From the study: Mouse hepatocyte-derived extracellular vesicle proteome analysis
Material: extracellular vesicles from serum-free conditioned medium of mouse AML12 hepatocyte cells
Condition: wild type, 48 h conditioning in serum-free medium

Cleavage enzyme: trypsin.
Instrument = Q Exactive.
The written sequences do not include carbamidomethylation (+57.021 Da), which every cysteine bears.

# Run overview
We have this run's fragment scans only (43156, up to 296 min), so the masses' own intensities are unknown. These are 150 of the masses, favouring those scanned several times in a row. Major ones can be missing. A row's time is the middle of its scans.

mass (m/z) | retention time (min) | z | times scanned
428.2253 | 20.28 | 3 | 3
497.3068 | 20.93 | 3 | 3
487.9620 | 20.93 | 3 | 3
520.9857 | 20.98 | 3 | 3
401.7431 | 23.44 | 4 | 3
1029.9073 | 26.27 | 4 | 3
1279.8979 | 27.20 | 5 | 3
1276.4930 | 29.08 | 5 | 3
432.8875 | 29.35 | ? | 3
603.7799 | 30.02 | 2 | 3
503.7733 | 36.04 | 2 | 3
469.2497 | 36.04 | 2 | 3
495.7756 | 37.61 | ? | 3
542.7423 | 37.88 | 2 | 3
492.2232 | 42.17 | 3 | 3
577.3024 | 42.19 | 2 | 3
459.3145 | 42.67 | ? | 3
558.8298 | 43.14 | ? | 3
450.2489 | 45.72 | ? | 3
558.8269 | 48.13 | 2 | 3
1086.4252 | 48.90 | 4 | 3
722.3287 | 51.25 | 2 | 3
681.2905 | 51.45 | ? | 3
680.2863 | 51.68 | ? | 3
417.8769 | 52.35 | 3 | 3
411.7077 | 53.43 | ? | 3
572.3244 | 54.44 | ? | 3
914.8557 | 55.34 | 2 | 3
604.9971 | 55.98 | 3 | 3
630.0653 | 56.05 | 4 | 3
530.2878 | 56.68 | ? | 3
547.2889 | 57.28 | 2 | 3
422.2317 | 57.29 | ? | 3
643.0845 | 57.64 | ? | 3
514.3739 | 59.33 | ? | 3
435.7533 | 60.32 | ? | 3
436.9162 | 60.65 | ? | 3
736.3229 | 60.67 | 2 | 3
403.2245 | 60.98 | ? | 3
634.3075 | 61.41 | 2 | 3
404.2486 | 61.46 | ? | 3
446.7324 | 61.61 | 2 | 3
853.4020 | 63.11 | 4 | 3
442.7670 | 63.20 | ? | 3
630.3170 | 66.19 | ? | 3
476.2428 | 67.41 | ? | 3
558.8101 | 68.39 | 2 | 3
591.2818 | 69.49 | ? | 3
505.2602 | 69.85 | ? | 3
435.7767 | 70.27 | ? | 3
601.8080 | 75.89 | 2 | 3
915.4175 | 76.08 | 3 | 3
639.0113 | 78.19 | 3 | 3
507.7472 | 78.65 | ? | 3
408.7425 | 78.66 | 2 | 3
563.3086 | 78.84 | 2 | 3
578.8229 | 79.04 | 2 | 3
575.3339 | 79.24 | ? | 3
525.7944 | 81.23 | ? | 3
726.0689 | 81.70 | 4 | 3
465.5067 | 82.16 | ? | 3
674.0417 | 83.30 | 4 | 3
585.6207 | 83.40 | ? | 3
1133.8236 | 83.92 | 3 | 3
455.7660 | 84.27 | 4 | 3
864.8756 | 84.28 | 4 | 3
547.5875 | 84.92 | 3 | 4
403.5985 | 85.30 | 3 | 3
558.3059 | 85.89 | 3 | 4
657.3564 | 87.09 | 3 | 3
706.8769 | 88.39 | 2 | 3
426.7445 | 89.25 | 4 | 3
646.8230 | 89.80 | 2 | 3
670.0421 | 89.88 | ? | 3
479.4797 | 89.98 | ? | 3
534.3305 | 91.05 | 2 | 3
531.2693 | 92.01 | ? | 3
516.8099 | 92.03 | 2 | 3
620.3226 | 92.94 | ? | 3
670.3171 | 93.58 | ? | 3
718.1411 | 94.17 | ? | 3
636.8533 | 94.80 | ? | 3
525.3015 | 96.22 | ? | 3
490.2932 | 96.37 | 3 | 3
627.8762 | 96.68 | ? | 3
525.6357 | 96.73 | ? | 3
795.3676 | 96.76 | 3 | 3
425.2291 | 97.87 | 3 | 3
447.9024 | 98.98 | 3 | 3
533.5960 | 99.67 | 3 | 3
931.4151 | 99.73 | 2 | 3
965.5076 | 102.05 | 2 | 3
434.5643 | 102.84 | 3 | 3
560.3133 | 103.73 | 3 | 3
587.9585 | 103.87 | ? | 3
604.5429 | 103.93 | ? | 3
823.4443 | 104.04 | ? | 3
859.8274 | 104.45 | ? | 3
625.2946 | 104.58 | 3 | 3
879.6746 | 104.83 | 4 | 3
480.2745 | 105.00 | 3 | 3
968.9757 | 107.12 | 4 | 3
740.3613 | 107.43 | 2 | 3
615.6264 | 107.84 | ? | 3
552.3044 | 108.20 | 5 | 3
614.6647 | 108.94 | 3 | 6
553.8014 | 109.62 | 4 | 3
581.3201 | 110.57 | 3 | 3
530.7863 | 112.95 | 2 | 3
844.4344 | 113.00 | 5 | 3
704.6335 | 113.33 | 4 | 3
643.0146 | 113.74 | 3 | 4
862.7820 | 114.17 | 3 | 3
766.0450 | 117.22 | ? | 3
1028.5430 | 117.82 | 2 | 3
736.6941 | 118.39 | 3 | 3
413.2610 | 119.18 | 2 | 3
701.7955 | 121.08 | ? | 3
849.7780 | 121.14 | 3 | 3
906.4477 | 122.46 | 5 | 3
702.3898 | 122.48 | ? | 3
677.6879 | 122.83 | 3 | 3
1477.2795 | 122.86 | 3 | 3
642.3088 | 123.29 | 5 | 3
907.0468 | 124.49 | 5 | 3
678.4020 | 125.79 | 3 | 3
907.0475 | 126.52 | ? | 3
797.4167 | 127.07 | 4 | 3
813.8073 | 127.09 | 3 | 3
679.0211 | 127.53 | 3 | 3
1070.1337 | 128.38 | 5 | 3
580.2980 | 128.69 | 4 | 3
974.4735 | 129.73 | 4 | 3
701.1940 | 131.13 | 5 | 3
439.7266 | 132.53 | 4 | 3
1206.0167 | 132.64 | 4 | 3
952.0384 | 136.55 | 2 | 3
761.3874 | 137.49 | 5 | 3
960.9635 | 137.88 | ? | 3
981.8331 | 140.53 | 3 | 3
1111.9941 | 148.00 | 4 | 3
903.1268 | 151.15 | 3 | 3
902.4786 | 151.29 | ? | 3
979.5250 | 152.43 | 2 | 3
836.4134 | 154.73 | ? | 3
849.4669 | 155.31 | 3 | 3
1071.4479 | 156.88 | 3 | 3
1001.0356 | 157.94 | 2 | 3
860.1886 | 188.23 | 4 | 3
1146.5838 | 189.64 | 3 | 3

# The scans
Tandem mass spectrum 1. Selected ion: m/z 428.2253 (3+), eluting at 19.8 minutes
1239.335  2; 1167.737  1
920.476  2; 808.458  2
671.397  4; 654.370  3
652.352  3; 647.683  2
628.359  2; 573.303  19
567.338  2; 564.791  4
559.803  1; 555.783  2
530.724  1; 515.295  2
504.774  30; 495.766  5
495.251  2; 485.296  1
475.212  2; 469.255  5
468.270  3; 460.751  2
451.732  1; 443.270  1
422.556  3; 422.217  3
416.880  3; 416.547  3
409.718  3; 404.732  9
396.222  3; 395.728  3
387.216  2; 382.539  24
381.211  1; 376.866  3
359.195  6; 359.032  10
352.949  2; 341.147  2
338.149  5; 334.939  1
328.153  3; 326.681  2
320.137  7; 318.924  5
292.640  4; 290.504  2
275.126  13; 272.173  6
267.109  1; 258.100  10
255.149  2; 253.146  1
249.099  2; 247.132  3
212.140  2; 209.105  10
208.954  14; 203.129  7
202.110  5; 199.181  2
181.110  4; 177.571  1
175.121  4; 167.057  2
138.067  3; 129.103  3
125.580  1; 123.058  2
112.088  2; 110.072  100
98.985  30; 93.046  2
Leading candidate: HHAEHSVGRPR - 0.99
Annotated peaks: {"110.072": "Imm-H", "504.774": "y9++", "382.539": "y10+++", "573.303": "y10++", "275.126": "b2", "209.105": "internal HA", "404.732": "y7++", "320.137": "internal HAE-H2O", "272.173": "y2", "338.149": "internal HAE", "469.255": "y8++", "495.766": "y9-H2O++", "671.397": "y6", "564.791": "y10-NH3++", "181.110": "internal HA-CO", "175.121": "y1", "247.132": "a2", "468.270": "y4-NH3", "654.370": "y6-NH3", "395.728": "y7-H2O++", "422.556": "parent-H2O+++ iso1", "396.222": "y7-NH3++", "138.067": "b2++", "328.153": "b3-H2O", "422.217": "parent-H2O+++", "255.149": "y2-NH3", "567.338": "y5-NH3", "341.147": "b6-H2O++", "920.476": "y8-NH3", "112.088": "Imm-R-NH3", "475.212": "b4", "249.099": "internal EH-H2O", "808.458": "y7", "485.296": "y4", "267.109": "internal EH"}

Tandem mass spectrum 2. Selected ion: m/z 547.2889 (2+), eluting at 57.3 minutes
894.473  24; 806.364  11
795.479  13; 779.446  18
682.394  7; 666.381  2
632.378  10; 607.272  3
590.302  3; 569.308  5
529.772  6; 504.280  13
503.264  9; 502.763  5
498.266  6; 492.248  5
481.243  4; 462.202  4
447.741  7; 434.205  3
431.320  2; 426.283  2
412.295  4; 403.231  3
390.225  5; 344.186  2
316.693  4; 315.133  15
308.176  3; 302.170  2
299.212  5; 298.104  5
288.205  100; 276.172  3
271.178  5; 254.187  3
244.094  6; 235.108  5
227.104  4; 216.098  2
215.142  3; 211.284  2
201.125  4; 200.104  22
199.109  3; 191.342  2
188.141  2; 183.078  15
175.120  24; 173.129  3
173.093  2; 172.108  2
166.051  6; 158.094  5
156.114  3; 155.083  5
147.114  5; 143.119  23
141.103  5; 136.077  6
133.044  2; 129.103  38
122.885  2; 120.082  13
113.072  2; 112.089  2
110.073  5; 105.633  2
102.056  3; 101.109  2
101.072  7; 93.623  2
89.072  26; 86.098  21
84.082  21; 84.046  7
Leading candidate: AQDFKTDLR - 0.99
Annotated peaks: {"288.205": "y2", "175.120": "y1", "894.473": "y7", "200.104": "b2", "86.098": "Imm-L/I", "84.082": "Imm-K-NH3", "779.446": "y6", "183.078": "b2-NH3", "315.133": "b3", "120.082": "Imm-F", "504.280": "y4", "632.378": "y5", "101.072": "Imm-Q", "447.741": "y7++", "84.046": "Imm-Q-NH3", "244.094": "internal QD", "492.248": "internal DFKT", "271.178": "y2-NH3", "158.094": "y1-NH3", "502.763": "y8-H2O++", "298.104": "b3-NH3", "390.225": "y6++", "316.693": "y5++", "462.202": "b4", "276.172": "internal FK", "434.205": "a4", "590.302": "b5", "403.231": "y3", "308.176": "y5-NH3++", "172.108": "a2", "216.098": "internal QD-CO", "101.109": "Imm-K", "112.089": "Imm-R-NH3"}

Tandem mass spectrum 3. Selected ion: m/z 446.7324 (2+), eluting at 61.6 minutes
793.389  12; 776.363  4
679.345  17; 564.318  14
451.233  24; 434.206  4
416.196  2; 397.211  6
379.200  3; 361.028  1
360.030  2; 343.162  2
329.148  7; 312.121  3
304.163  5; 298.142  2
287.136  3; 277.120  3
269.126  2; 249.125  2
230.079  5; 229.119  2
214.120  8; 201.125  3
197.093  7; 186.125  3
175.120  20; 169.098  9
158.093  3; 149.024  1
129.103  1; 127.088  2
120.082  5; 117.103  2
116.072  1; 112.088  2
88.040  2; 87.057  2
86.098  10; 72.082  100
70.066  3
Leading candidate: VNDIFER - 0.99
Annotated peaks: {"72.082": "Imm-V", "451.233": "y3", "175.120": "y1", "679.345": "y5", "564.318": "y4", "793.389": "y6", "86.098": "Imm-L/I", "214.120": "b2", "197.093": "b2-NH3", "329.148": "b3", "120.082": "Imm-F", "230.079": "internal ND", "304.163": "y2", "776.363": "y6-NH3", "434.206": "y3-NH3", "287.136": "y2-NH3", "186.125": "a2", "201.125": "internal DI-CO", "277.120": "internal FE", "312.121": "b3-NH3", "158.093": "y1-NH3", "343.162": "internal NDI", "87.057": "Imm-N", "249.125": "internal FE-CO", "112.088": "Imm-R-NH3", "229.119": "internal DI", "88.040": "Imm-D"}

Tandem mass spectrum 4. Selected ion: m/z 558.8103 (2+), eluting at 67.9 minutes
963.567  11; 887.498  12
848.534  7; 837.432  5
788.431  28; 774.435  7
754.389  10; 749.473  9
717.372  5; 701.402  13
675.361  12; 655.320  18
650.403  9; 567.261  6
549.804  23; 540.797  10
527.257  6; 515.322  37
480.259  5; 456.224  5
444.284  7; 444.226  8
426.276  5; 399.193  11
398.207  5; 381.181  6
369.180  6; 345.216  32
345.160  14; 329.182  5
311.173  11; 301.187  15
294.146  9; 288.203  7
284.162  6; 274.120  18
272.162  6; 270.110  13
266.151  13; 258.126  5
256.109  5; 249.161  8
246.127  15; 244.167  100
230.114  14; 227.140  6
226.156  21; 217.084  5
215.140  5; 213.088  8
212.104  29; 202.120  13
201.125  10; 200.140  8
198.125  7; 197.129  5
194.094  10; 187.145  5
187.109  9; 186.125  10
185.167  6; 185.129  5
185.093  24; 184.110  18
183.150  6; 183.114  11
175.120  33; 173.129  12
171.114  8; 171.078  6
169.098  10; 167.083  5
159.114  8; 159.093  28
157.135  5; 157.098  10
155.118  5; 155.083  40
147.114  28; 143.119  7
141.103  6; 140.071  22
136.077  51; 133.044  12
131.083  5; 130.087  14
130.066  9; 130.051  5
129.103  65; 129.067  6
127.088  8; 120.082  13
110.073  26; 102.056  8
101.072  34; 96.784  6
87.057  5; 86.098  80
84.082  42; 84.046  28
Leading candidate: QTVSWAVTPK - 0.99
Annotated peaks: {"244.167": "y2", "129.103": "y1-H2O", "84.082": "Imm-K-NH3", "515.322": "y5", "101.072": "a1", "345.216": "y3", "212.104": "b2-H2O", "147.114": "y1", "159.093": "Imm-W", "788.431": "y7", "84.046": "Imm-Q-NH3", "549.804": "parent-H2O++", "226.156": "y2-H2O", "655.320": "b6-H2O", "301.187": "a3", "230.114": "b2", "345.160": "internal SWA", "130.087": "y1-NH3", "202.120": "a2", "701.402": "y6", "887.498": "y8", "311.173": "b3-H2O", "399.193": "b4-NH3", "754.389": "b7-H2O", "249.161": "y5-H2O++", "213.088": "b2-NH3", "444.226": "internal VSWA", "444.284": "y4", "227.140": "y2-NH3", "272.162": "internal AVT", "398.207": "b4-H2O", "426.276": "y4-H2O", "329.182": "b3"}

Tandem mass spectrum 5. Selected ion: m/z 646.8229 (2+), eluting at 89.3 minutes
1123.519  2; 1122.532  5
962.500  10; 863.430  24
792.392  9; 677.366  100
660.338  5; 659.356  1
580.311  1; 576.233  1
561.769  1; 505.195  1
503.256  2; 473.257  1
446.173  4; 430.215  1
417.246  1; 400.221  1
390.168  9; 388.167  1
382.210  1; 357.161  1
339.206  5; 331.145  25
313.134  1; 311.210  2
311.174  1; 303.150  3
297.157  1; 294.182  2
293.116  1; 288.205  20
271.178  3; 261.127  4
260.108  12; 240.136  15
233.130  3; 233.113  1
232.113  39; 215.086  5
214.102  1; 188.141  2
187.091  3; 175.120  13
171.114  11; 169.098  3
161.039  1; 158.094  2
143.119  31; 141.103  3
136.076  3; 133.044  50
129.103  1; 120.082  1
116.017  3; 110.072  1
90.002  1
Leading candidate: GICVADPYEIR - 0.99
Annotated peaks: {"677.366": "y5", "133.044": "Imm-C(cam)", "232.113": "internal CV-CO", "143.119": "a2", "331.145": "b3", "863.430": "y7", "288.205": "y2", "175.120": "y1", "260.108": "internal CV", "171.114": "b2", "962.500": "y8", "390.168": "internal PYE", "792.392": "y6", "1122.532": "y9", "660.338": "y5-NH3", "261.127": "internal PY", "446.173": "internal CVAD", "303.150": "a3", "136.076": "Imm-Y", "271.178": "y2-NH3", "233.130": "internal PY-CO", "158.094": "y1-NH3", "503.256": "internal PYEI", "580.311": "y4", "561.769": "y9++", "430.215": "b4", "659.356": "y5-H2O", "417.246": "y3", "293.116": "internal YE", "400.221": "y3-NH3", "313.134": "b3-H2O", "505.195": "internal DPYE"}

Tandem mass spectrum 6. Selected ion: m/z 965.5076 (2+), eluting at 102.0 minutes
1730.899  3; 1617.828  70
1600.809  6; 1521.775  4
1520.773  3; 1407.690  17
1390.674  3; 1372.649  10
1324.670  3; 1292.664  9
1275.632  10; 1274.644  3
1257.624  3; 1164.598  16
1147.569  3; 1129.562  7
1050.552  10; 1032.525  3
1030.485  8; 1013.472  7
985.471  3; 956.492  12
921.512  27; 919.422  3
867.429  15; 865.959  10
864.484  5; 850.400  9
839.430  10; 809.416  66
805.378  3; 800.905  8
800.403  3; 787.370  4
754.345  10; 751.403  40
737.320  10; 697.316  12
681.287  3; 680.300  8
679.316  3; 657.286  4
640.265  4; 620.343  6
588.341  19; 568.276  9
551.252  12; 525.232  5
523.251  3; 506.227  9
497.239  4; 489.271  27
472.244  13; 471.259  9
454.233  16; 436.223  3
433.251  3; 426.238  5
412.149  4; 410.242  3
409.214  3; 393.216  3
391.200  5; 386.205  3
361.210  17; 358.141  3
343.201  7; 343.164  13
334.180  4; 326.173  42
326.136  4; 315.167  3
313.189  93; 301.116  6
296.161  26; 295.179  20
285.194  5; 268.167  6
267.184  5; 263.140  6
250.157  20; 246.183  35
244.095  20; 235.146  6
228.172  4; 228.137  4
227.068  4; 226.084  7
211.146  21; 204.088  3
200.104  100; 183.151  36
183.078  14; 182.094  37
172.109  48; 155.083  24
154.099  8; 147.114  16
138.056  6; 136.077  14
Leading candidate: QAIPLDQNEGIYVQDVK - 0.99
Annotated peaks: {"200.104": "b2", "313.189": "b3", "1617.828": "y14", "809.416": "y14++", "172.109": "a2", "326.173": "internal PLD", "751.403": "y6", "182.094": "b2-H2O", "183.151": "internal IP-CO", "246.183": "y2", "921.512": "y8", "489.271": "y4", "296.161": "b3-NH3", "211.146": "internal IP", "295.179": "b3-H2O", "244.095": "internal DQ", "588.341": "y5", "361.210": "y3", "1407.690": "y12", "147.114": "y1", "454.233": "internal PLDQ", "1164.598": "y10", "136.077": "Imm-Y", "183.078": "b2-NH3", "472.244": "y4-NH3", "343.164": "internal VQD", "697.316": "internal PLDQNE", "956.492": "parent-H2O++", "865.959": "y15++", "1275.632": "y11-NH3", "1050.552": "y9", "471.259": "y4-H2O", "568.276": "internal PLDQN", "506.227": "internal YVQD", "1292.664": "y11", "800.905": "y14-NH3++", "343.201": "y3-H2O", "235.146": "internal YV-CO", "1600.809": "y14-NH3", "263.140": "internal YV", "620.343": "b6-H2O", "301.116": "internal NEG", "864.484": "y7", "285.194": "a3", "391.200": "internal YVQ", "334.180": "internal GIY", "228.137": "internal VQ", "228.172": "y2-H2O", "1521.775": "y13 iso1", "1324.670": "b12-H2O", "1520.773": "y13", "1274.644": "y11-H2O", "800.403": "y14-H2O++", "433.251": "internal GIYV", "1147.569": "y10-NH3", "393.216": "b4-NH3", "1730.899": "y15", "410.242": "b4", "1390.674": "y12-NH3", "358.141": "internal DQN"}

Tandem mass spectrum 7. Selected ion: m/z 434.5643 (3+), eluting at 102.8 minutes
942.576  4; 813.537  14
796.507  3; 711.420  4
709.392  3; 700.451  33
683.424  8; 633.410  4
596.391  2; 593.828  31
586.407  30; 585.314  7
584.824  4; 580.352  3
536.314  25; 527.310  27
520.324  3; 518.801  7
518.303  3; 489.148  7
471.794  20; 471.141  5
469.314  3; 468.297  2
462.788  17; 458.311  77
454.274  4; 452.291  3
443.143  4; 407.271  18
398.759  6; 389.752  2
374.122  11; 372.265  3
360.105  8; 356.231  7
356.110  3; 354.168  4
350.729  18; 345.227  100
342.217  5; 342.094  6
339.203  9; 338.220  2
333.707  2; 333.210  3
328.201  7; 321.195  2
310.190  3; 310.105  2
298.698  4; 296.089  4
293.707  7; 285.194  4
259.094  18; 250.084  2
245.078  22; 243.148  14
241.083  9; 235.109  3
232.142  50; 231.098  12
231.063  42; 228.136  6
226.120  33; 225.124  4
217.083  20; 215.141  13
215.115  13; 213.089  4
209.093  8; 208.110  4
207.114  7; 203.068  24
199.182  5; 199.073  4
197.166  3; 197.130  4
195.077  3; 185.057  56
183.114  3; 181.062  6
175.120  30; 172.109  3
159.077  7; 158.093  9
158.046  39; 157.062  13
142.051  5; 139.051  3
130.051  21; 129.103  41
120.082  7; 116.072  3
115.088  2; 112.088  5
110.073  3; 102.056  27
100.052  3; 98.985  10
Leading candidate: N[+0.9840]DEELNKLLGR - 0.99
Annotated peaks: {"345.227": "y3", "458.311": "y4", "232.142": "y2", "231.063": "b2", "700.451": "y6", "593.828": "y10++", "175.120": "y1", "586.407": "y5", "527.310": "y9-H2O++", "102.056": "Imm-E", "536.314": "y9++", "203.068": "a2", "245.078": "internal DE", "471.794": "y8++", "217.083": "internal DE-CO", "259.094": "internal EE", "350.729": "y6++", "407.271": "y7++", "462.788": "y8-H2O++", "813.537": "y7", "243.148": "internal NK", "215.115": "y2-NH3", "231.098": "internal EE-CO", "374.122": "internal DEE", "241.083": "internal EE-H2O", "158.093": "y1-NH3", "360.105": "b3", "683.424": "y6-NH3", "356.231": "internal LNK", "585.314": "y10-NH3++", "293.707": "y5++", "489.148": "b4", "328.201": "y3-NH3", "228.136": "internal LN", "398.759": "y7-NH3++", "342.094": "b3-H2O", "342.217": "y6-NH3++", "112.088": "Imm-R-NH3", "471.141": "b4-H2O", "285.194": "y5-NH3++", "584.824": "y10-H2O++", "942.576": "y8", "469.314": "internal LNKL", "796.507": "y7-NH3", "356.110": "internal DEE-H2O"}

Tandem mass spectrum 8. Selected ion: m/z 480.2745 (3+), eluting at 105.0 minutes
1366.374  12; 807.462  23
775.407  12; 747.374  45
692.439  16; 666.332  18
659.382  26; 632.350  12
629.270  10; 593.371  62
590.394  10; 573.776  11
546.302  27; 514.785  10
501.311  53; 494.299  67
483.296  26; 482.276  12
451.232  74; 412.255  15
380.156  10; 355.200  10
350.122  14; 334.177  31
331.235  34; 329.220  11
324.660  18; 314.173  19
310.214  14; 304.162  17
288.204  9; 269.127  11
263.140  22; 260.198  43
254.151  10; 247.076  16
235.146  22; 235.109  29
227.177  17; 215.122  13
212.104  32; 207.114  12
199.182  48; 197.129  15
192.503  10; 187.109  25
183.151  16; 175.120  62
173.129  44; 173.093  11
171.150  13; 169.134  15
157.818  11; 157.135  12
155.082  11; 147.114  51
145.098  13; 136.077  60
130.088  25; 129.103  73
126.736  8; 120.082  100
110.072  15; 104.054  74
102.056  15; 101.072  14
Leading candidate: KTVTAMDVVYALK - 0.99
Annotated peaks: {"104.054": "Imm-M", "129.103": "y1-H2O", "494.299": "y4", "593.371": "y5", "136.077": "Imm-Y", "501.311": "b5", "147.114": "y1", "747.374": "b7", "260.198": "y2", "331.235": "y3", "334.177": "internal VYA", "483.296": "b5-H2O", "130.088": "y1-NH3", "807.462": "y7", "314.173": "internal DVV", "692.439": "y6", "412.255": "b4-H2O", "632.350": "b6", "329.220": "b3"}

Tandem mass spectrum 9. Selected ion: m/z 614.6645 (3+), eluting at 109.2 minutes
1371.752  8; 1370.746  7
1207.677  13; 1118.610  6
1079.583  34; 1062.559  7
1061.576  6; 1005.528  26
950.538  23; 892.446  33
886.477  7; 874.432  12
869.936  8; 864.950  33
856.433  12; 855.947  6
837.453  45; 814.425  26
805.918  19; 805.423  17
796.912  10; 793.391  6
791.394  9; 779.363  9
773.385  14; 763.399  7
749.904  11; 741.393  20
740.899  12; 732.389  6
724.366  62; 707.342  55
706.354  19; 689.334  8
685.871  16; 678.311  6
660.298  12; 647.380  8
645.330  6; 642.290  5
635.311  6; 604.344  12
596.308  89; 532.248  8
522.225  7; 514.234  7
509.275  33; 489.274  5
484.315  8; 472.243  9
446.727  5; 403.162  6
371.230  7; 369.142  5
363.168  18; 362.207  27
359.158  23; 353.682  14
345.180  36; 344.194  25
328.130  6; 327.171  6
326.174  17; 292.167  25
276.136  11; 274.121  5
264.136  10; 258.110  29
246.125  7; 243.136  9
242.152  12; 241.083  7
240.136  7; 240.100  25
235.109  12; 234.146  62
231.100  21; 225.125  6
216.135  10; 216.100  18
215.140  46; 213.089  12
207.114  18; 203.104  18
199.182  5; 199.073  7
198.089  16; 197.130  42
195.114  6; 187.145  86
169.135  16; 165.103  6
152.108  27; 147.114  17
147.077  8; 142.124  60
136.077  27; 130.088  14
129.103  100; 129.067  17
Leading candidate: LTEQYKELLQSFQSK - 0.99
Annotated peaks: {"129.103": "y1-H2O", "596.308": "y5", "187.145": "a2", "724.366": "y6", "234.146": "y2", "707.342": "y6-NH3", "215.140": "b2", "837.453": "y7", "197.130": "b2-H2O", "345.180": "y3-NH3", "1079.583": "y9", "864.950": "y14++", "892.446": "b7", "509.275": "y4", "258.110": "internal EQ", "136.077": "Imm-Y", "362.207": "y3", "1005.528": "b8", "814.425": "y13++", "292.167": "internal YK", "240.100": "internal EQ-H2O", "344.194": "y3-H2O", "359.158": "internal TEQ", "950.538": "y8", "231.100": "internal TE", "741.393": "y12-NH3++", "706.354": "y6-H2O", "805.918": "y13-NH3++", "363.168": "internal QSF", "207.114": "internal SF-CO", "203.104": "internal TE-CO", "216.100": "internal QS", "805.423": "y13-H2O++", "326.174": "b3-H2O", "147.114": "y1", "198.089": "internal QS-H2O", "685.871": "y11++", "353.682": "y6-H2O++", "130.088": "y1-NH3", "1207.677": "y10", "740.899": "b12++", "604.344": "y10++", "213.089": "internal TE-H2O", "242.152": "internal LQ", "856.433": "y14-NH3++", "235.109": "internal SF", "874.432": "b7-H2O", "276.136": "internal FQ", "749.904": "y12++", "216.135": "y2-H2O", "243.136": "internal EL", "472.243": "b4", "1371.752": "y11 iso1", "484.315": "internal KELL", "371.230": "internal KEL", "1062.559": "y9-NH3", "1370.746": "y11", "763.399": "b6", "522.225": "internal TEQY", "225.125": "internal EL-H2O", "635.311": "b5", "855.947": "y14-H2O++", "1061.576": "y9-H2O", "1118.610": "b9", "446.727": "b7++"}

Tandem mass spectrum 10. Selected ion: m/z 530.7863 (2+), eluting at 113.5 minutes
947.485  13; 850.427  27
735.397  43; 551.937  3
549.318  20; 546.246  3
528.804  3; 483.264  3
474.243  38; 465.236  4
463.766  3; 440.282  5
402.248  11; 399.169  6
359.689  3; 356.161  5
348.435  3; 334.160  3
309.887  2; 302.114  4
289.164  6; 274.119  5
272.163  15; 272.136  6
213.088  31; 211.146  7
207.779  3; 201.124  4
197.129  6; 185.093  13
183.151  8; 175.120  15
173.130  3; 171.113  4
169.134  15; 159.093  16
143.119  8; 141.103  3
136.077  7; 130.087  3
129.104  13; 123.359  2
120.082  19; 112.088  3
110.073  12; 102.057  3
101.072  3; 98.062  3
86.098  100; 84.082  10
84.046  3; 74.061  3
Leading candidate: IPDWFLNR - 0.99
Annotated peaks: {"86.098": "Imm-L/I", "735.397": "y5", "474.243": "y7++", "213.088": "internal PD", "850.427": "y6", "549.318": "y4", "120.082": "Imm-F", "159.093": "Imm-W", "175.120": "y1", "185.093": "internal PD-CO", "947.485": "y7", "402.248": "y3", "183.151": "a2", "211.146": "b2", "399.169": "internal PDW", "272.136": "y2-NH3", "289.164": "y2", "274.119": "internal DW-CO", "465.236": "y7-H2O++", "302.114": "internal DW", "112.088": "Imm-R-NH3", "359.689": "y5-NH3++", "334.160": "internal WF"}

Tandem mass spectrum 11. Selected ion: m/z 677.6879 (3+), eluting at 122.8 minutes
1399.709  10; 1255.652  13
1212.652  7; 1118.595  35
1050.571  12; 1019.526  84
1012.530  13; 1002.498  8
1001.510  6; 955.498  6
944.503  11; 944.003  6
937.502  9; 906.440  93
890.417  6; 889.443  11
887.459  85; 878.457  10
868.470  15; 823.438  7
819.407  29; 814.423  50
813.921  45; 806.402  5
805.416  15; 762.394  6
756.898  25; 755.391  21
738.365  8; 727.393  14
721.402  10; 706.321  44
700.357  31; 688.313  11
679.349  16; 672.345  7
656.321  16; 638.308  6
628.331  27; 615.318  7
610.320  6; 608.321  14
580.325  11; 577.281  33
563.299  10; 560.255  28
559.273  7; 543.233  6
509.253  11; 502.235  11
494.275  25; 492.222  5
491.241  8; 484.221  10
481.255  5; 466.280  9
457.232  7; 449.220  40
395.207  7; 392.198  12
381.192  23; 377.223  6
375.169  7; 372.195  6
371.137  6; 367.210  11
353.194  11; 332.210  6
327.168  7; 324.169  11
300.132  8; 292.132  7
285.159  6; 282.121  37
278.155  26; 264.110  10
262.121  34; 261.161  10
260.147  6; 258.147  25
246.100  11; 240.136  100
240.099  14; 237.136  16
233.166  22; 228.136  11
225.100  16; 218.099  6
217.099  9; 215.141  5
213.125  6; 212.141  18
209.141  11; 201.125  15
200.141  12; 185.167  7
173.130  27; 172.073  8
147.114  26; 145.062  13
Leading candidate: GSIFNLGSHVLSLEQGNMK - 0.99
Annotated peaks: {"240.136": "b3-H2O", "906.440": "y8", "887.459": "y16++", "1019.526": "y9", "814.423": "y15++ iso1", "813.921": "y15++", "706.321": "y6", "449.220": "y4", "282.121": "internal GSH", "1118.595": "y10", "262.121": "internal FN", "577.281": "y5", "700.357": "y13++", "819.407": "y7", "560.255": "y5-NH3", "173.130": "internal SI-CO", "628.331": "y11++", "278.155": "y2", "147.114": "y1", "756.898": "y14++", "258.147": "b3", "381.192": "internal GSHV", "233.166": "internal IF-CO", "237.136": "internal HV", "225.100": "internal SH", "805.416": "y15-NH3++", "201.125": "internal SI", "1012.530": "b10", "1255.652": "y11", "145.062": "b2", "392.198": "y3", "200.141": "internal NL-CO", "502.235": "b5-NH3", "688.313": "y6-H2O", "228.136": "internal NL", "324.169": "internal SHV", "209.141": "internal HV-CO", "944.503": "y17++ iso1", "878.457": "y16-H2O++", "261.161": "internal IF", "1399.709": "y13", "264.110": "internal GSH-H2O", "172.073": "internal GN", "300.132": "internal QGN", "1002.498": "y9-NH3", "672.345": "b7-NH3", "395.207": "internal LGSH", "457.232": "b9++", "615.318": "b6-NH3", "375.169": "y3-NH3", "1212.652": "b12", "944.003": "y17++", "1001.510": "y9-H2O", "285.159": "internal NLG"}

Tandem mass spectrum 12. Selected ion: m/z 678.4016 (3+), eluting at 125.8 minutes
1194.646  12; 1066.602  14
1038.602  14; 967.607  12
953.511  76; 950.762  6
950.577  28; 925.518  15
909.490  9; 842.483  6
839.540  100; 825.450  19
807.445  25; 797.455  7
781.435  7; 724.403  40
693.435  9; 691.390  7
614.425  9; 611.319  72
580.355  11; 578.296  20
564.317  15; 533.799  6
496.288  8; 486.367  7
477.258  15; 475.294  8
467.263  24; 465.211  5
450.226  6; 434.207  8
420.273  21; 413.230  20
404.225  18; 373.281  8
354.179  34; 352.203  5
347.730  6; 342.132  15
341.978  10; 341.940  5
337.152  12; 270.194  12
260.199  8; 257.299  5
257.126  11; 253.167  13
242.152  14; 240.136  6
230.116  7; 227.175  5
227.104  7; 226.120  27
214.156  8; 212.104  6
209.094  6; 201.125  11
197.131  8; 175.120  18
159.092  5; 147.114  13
Leading candidate: LRPEDITQIQPQQLLLK - 0.99
Annotated peaks: {"839.540": "y7", "953.511": "b8", "611.319": "b5", "724.403": "b6", "354.179": "internal QPQ", "950.577": "y8-NH3", "226.120": "internal QP", "807.445": "b7-H2O", "467.263": "internal QIQP", "420.273": "y7++", "413.230": "b7++", "825.450": "b7", "404.225": "b7-H2O++", "175.120": "b3-H2O++", "925.518": "a8", "342.132": "internal PED", "477.258": "b8++", "1038.602": "a9", "242.152": "internal QI", "1066.602": "b9", "147.114": "y1", "253.167": "b2-NH3", "967.607": "y8", "270.194": "b2", "1194.646": "b10", "257.126": "internal QQ", "614.425": "y5", "693.435": "internal PQQLLL", "496.288": "b4", "260.199": "y2", "373.281": "y3", "214.156": "internal QI-CO", "486.367": "y4", "227.104": "internal PE", "230.116": "internal TQ", "797.455": "a7", "533.799": "b9++", "212.104": "internal TQ-H2O", "240.136": "b4-NH3++", "209.094": "internal PE-H2O", "227.175": "internal LL"}

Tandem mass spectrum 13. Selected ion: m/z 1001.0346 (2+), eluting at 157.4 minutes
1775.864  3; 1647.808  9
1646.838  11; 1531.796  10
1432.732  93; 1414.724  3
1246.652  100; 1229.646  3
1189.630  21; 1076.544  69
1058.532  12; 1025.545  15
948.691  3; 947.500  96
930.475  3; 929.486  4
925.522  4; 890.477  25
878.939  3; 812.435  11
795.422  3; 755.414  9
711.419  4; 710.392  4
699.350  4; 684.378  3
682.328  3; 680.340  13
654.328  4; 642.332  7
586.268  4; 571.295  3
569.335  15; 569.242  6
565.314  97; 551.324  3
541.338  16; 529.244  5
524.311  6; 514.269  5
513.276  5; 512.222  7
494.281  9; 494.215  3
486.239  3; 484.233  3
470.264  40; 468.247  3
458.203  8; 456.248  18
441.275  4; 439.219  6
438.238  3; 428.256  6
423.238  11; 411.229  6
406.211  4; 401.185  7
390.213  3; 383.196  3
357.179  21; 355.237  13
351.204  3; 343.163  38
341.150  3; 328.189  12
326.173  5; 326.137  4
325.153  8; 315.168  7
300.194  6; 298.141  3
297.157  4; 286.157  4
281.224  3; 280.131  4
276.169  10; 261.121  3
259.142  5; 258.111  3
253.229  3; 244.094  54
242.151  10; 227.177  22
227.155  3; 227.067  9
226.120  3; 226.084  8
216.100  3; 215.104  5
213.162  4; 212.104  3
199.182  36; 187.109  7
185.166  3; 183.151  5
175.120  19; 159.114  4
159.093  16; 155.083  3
Leading candidate: LIQDVWGIEGPIDAAFTR - 0.99
Annotated peaks: {"1246.652": "y12", "565.314": "y5", "947.500": "y9", "1432.732": "y13", "1076.544": "y10", "244.094": "internal QD", "470.264": "b4", "343.163": "internal QDV", "199.182": "a2", "890.477": "y8", "227.177": "b2", "357.179": "internal IQD", "1189.630": "y11", "175.120": "y1", "456.248": "internal IQDV", "159.093": "Imm-W", "541.338": "a5", "569.335": "b5", "355.237": "b3", "680.340": "y6", "1058.532": "y10-H2O", "1646.838": "y15", "423.238": "y3", "812.435": "b7", "1531.796": "y14", "276.169": "y2", "242.151": "internal IQ", "755.414": "b6", "187.109": "internal DV-CO", "401.185": "internal DVW", "326.173": "internal PID", "529.244": "internal QDVW", "215.104": "internal DV", "259.142": "y2-NH3", "286.157": "internal VW", "925.522": "b8", "929.486": "y9-H2O", "406.211": "y3-NH3", "551.324": "b5-H2O", "468.247": "internal PIDAA", "878.939": "y16-H2O++", "258.111": "internal DAA", "216.100": "internal QD-CO", "930.475": "y9-NH3", "155.083": "internal GP", "1414.724": "y13-H2O", "383.196": "internal GPID", "486.239": "internal WGIE"}

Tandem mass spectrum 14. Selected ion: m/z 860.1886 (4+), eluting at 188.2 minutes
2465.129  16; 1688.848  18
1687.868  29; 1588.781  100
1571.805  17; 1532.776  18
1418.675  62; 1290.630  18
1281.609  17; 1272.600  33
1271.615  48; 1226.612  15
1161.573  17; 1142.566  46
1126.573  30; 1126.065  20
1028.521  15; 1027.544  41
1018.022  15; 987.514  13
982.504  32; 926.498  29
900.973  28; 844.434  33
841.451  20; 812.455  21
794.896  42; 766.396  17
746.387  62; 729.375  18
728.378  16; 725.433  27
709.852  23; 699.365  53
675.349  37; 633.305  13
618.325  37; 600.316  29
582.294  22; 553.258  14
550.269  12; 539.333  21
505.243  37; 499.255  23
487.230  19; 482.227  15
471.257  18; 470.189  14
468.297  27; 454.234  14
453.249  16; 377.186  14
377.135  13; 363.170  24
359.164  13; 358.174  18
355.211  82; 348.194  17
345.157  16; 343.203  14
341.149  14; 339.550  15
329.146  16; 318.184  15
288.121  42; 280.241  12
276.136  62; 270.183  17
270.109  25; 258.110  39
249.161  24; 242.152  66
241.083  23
Leading candidate: FQSAAIGALQEASEAYLVGLFEDTNLCAIHAK - 0.99
Annotated peaks: {"1588.781": "y14", "355.211": "y3", "242.152": "internal LQ", "1418.675": "y12", "746.387": "b8", "276.136": "b2", "699.365": "y6", "1271.615": "y11", "1142.566": "y10", "288.121": "internal EAS", "794.896": "y14++", "1027.544": "y9", "258.110": "internal QE", "618.325": "b6", "505.243": "b5", "675.349": "b7", "844.434": "y15++", "982.504": "y17++", "1126.573": "y20++ iso1", "600.316": "b6-H2O", "926.498": "y8", "1687.868": "y15", "900.973": "y16++", "468.297": "y4", "270.109": "internal EAS-H2O", "363.170": "b3", "709.852": "y12++", "539.333": "y5", "812.455": "y7", "841.451": "b9-H2O", "1126.065": "y20++", "487.230": "b5-H2O", "358.174": "internal QSAA", "348.194": "internal AYL", "766.396": "y13++", "270.183": "internal LVG", "1161.573": "y21++", "1281.609": "y23-NH3++", "345.157": "b3-H2O", "728.378": "b8-H2O", "329.146": "internal QEA", "318.184": "internal GLF", "1018.022": "y18++", "343.203": "internal SAAI"}

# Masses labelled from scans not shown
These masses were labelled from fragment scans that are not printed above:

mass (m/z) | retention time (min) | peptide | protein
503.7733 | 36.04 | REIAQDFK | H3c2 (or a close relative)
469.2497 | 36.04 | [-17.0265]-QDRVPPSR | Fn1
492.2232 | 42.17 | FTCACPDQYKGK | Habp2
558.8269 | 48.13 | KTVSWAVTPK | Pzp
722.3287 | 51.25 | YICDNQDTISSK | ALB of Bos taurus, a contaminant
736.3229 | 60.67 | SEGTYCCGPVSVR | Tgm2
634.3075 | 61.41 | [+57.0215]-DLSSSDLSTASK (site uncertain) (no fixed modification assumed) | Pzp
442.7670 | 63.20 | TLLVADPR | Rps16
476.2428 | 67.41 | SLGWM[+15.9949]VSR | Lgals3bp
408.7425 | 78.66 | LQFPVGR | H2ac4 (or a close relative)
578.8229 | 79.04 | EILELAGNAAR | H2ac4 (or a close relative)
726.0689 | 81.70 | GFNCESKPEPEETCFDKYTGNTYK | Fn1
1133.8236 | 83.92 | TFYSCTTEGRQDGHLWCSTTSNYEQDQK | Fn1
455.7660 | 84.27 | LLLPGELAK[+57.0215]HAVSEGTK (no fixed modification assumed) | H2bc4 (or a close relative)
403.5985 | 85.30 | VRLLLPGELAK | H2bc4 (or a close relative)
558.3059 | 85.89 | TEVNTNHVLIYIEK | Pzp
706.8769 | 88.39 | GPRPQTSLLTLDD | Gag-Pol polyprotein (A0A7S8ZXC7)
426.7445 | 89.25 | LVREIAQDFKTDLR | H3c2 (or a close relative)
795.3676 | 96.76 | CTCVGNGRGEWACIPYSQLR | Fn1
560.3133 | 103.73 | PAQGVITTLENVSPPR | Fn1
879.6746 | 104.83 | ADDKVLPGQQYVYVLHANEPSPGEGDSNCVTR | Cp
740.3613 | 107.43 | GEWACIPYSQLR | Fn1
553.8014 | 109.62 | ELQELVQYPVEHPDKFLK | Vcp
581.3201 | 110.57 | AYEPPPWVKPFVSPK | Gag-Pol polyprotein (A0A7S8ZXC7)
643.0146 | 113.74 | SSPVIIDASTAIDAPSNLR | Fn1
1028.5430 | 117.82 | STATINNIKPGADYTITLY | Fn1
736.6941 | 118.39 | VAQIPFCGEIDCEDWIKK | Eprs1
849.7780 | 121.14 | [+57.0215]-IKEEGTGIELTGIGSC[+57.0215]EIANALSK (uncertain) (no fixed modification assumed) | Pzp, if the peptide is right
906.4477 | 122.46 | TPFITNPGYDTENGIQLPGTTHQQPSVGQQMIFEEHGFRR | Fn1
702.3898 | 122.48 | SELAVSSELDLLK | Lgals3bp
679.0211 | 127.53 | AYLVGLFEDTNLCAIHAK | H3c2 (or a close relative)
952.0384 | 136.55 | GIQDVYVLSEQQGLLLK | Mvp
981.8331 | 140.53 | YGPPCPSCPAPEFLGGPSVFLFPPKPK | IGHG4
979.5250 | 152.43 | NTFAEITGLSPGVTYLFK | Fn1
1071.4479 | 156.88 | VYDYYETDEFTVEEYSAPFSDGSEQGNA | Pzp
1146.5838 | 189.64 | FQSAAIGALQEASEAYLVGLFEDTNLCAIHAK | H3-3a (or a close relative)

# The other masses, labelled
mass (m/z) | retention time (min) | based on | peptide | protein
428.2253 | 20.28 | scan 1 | HHAEHSVGRPR | Fn1
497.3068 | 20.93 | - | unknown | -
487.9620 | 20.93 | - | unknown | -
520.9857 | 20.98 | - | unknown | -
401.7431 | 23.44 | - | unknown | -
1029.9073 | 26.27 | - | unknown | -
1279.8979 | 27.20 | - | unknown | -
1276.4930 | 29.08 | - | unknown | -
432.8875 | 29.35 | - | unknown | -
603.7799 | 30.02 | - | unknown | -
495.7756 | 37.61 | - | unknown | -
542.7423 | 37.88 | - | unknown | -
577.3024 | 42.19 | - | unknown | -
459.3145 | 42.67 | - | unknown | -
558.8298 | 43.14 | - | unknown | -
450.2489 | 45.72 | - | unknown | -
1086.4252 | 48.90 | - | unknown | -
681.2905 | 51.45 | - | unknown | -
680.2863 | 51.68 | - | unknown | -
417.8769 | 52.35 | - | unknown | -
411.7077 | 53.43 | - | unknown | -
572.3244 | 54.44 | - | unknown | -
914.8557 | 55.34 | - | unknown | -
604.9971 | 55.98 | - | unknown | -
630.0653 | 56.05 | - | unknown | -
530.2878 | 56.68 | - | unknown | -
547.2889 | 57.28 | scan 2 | AQDFKTDLR | H3c2 (or a close relative)
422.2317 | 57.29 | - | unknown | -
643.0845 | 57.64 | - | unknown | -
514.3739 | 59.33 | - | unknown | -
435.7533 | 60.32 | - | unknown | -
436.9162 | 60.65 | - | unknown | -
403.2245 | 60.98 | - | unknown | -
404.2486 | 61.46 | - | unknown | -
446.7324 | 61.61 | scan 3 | VNDIFER | H2bc4 (or a close relative)
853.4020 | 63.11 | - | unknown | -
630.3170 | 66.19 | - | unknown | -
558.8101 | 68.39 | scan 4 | QTVSWAVTPK | A2M of Bos taurus, a contaminant
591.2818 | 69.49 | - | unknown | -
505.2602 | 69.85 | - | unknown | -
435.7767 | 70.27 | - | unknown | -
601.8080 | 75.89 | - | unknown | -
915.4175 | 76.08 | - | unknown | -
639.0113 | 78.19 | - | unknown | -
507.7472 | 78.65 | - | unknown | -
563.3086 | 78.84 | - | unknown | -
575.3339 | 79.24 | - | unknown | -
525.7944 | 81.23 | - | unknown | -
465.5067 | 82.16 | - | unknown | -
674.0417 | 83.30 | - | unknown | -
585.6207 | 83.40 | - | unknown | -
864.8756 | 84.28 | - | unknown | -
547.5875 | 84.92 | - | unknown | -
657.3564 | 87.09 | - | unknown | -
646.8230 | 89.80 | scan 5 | GICVADPYEIR | C3
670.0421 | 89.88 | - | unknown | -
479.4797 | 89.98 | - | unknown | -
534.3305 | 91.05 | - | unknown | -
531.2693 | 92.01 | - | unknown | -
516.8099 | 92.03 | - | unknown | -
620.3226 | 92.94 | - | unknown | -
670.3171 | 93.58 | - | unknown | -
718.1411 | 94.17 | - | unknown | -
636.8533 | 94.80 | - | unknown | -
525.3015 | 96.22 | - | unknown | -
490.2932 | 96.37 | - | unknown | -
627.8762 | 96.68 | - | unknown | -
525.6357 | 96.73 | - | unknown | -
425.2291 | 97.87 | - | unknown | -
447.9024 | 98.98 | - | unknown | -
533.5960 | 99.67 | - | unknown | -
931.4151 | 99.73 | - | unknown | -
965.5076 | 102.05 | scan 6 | QAIPLDQNEGIYVQDVK | Mvp
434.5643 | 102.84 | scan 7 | N[+0.9840]DEELNKLLGR | H2ac4 (or a close relative)
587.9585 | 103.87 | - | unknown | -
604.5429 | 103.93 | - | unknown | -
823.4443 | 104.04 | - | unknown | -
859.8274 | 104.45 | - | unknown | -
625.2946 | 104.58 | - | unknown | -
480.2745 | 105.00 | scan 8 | KTVTAMDVVYALK | H4c1
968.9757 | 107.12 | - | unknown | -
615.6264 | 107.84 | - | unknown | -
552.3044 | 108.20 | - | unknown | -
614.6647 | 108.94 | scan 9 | LTEQYKELLQSFQSK | Clu
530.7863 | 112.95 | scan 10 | IPDWFLNR | Rps18
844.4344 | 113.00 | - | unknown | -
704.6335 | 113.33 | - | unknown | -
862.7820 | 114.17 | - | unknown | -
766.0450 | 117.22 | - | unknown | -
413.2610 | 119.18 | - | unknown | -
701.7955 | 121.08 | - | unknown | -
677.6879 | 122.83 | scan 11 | GSIFNLGSHVLSLEQGNMK | Pzp
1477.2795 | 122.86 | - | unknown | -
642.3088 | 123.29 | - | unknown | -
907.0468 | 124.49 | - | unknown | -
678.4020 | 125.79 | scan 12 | LRPEDITQIQPQQLLLK | Itgb1
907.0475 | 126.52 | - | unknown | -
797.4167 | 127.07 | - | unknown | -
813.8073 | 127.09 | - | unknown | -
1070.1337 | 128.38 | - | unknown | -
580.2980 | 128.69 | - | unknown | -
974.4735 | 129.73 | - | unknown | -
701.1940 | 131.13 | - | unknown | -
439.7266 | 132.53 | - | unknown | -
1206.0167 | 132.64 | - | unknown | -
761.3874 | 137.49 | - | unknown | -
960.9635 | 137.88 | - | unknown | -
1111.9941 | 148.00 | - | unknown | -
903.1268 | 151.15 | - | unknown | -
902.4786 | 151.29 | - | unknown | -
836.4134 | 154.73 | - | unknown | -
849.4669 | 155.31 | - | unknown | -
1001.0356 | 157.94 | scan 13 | LIQDVWGIEGPIDAAFTR | Vtn
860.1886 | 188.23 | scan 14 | FQSAAIGALQEASEAYLVGLFEDTNLCAIHAK | H3-3a (or a close relative)

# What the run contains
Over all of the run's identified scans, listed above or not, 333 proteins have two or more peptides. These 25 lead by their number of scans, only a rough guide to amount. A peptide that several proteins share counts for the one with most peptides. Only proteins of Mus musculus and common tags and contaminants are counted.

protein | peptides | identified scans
Fibronectin (Fn1, P11276) | 226 | 1661
Histone H4 (H4c1, P62806) | 42 | 700
Complement C3 (C3, P01027) | 133 | 573
Histone H2A type 1-B (H2ac4, C0HKE1) (or a close relative) | 35 | 568
Pregnancy zone protein (Pzp, Q61838) | 59 | 305
Histone H2B type 1-C/E/G (H2bc4, Q6ZWY9) (or a close relative) | 36 | 283
Histone H3.2 (H3c2, P84228) | 42 | 219
Clusterin (Clu, Q06890) | 35 | 181
Galectin-3-binding protein (Lgals3bp, Q07797) | 32 | 158
Gag-Pol polyprotein (A0A7S8ZXC7) | 43 | 123
Alpha-2-macroglobulin (A2M, Q7SIH1, Bos taurus), a common contaminant | 43 | 115
Major vault protein (Mvp, Q9EQK5) | 40 | 112
Histone H2A type 2-A (Hist2h2aa1, Q6GSS7) (or a close relative) | 3 | 98
Factor VII-activating protease (Habp2, Q8K0D2) | 38 | 77
Actin, cytoplasmic 1 (Actb, P60710) | 22 | 73
Vitronectin (Vtn, P29788) | 16 | 71
Complement C4-B (C4b, P01029) | 36 | 70
Ceruloplasmin (Cp, Q61147) | 31 | 70
Core histone macro-H2A.1 (Macroh2a1, Q9QZQ8) | 12 | 65
Transitional endoplasmic reticulum ATPase (Vcp, Q01853) | 27 | 64
Serotransferrin (Tf, Q921I1) | 30 | 62
Histone H2A.Z (H2az1, P0C0S6) (or a close relative) | 9 | 44
Albumin (Alb, P07724) | 24 | 43
Albumin (ALB, P02769, Bos taurus), a common contaminant | 18 | 42
Programmed cell death 6-interacting protein (Pdcd6ip, Q9WU78) | 24 | 41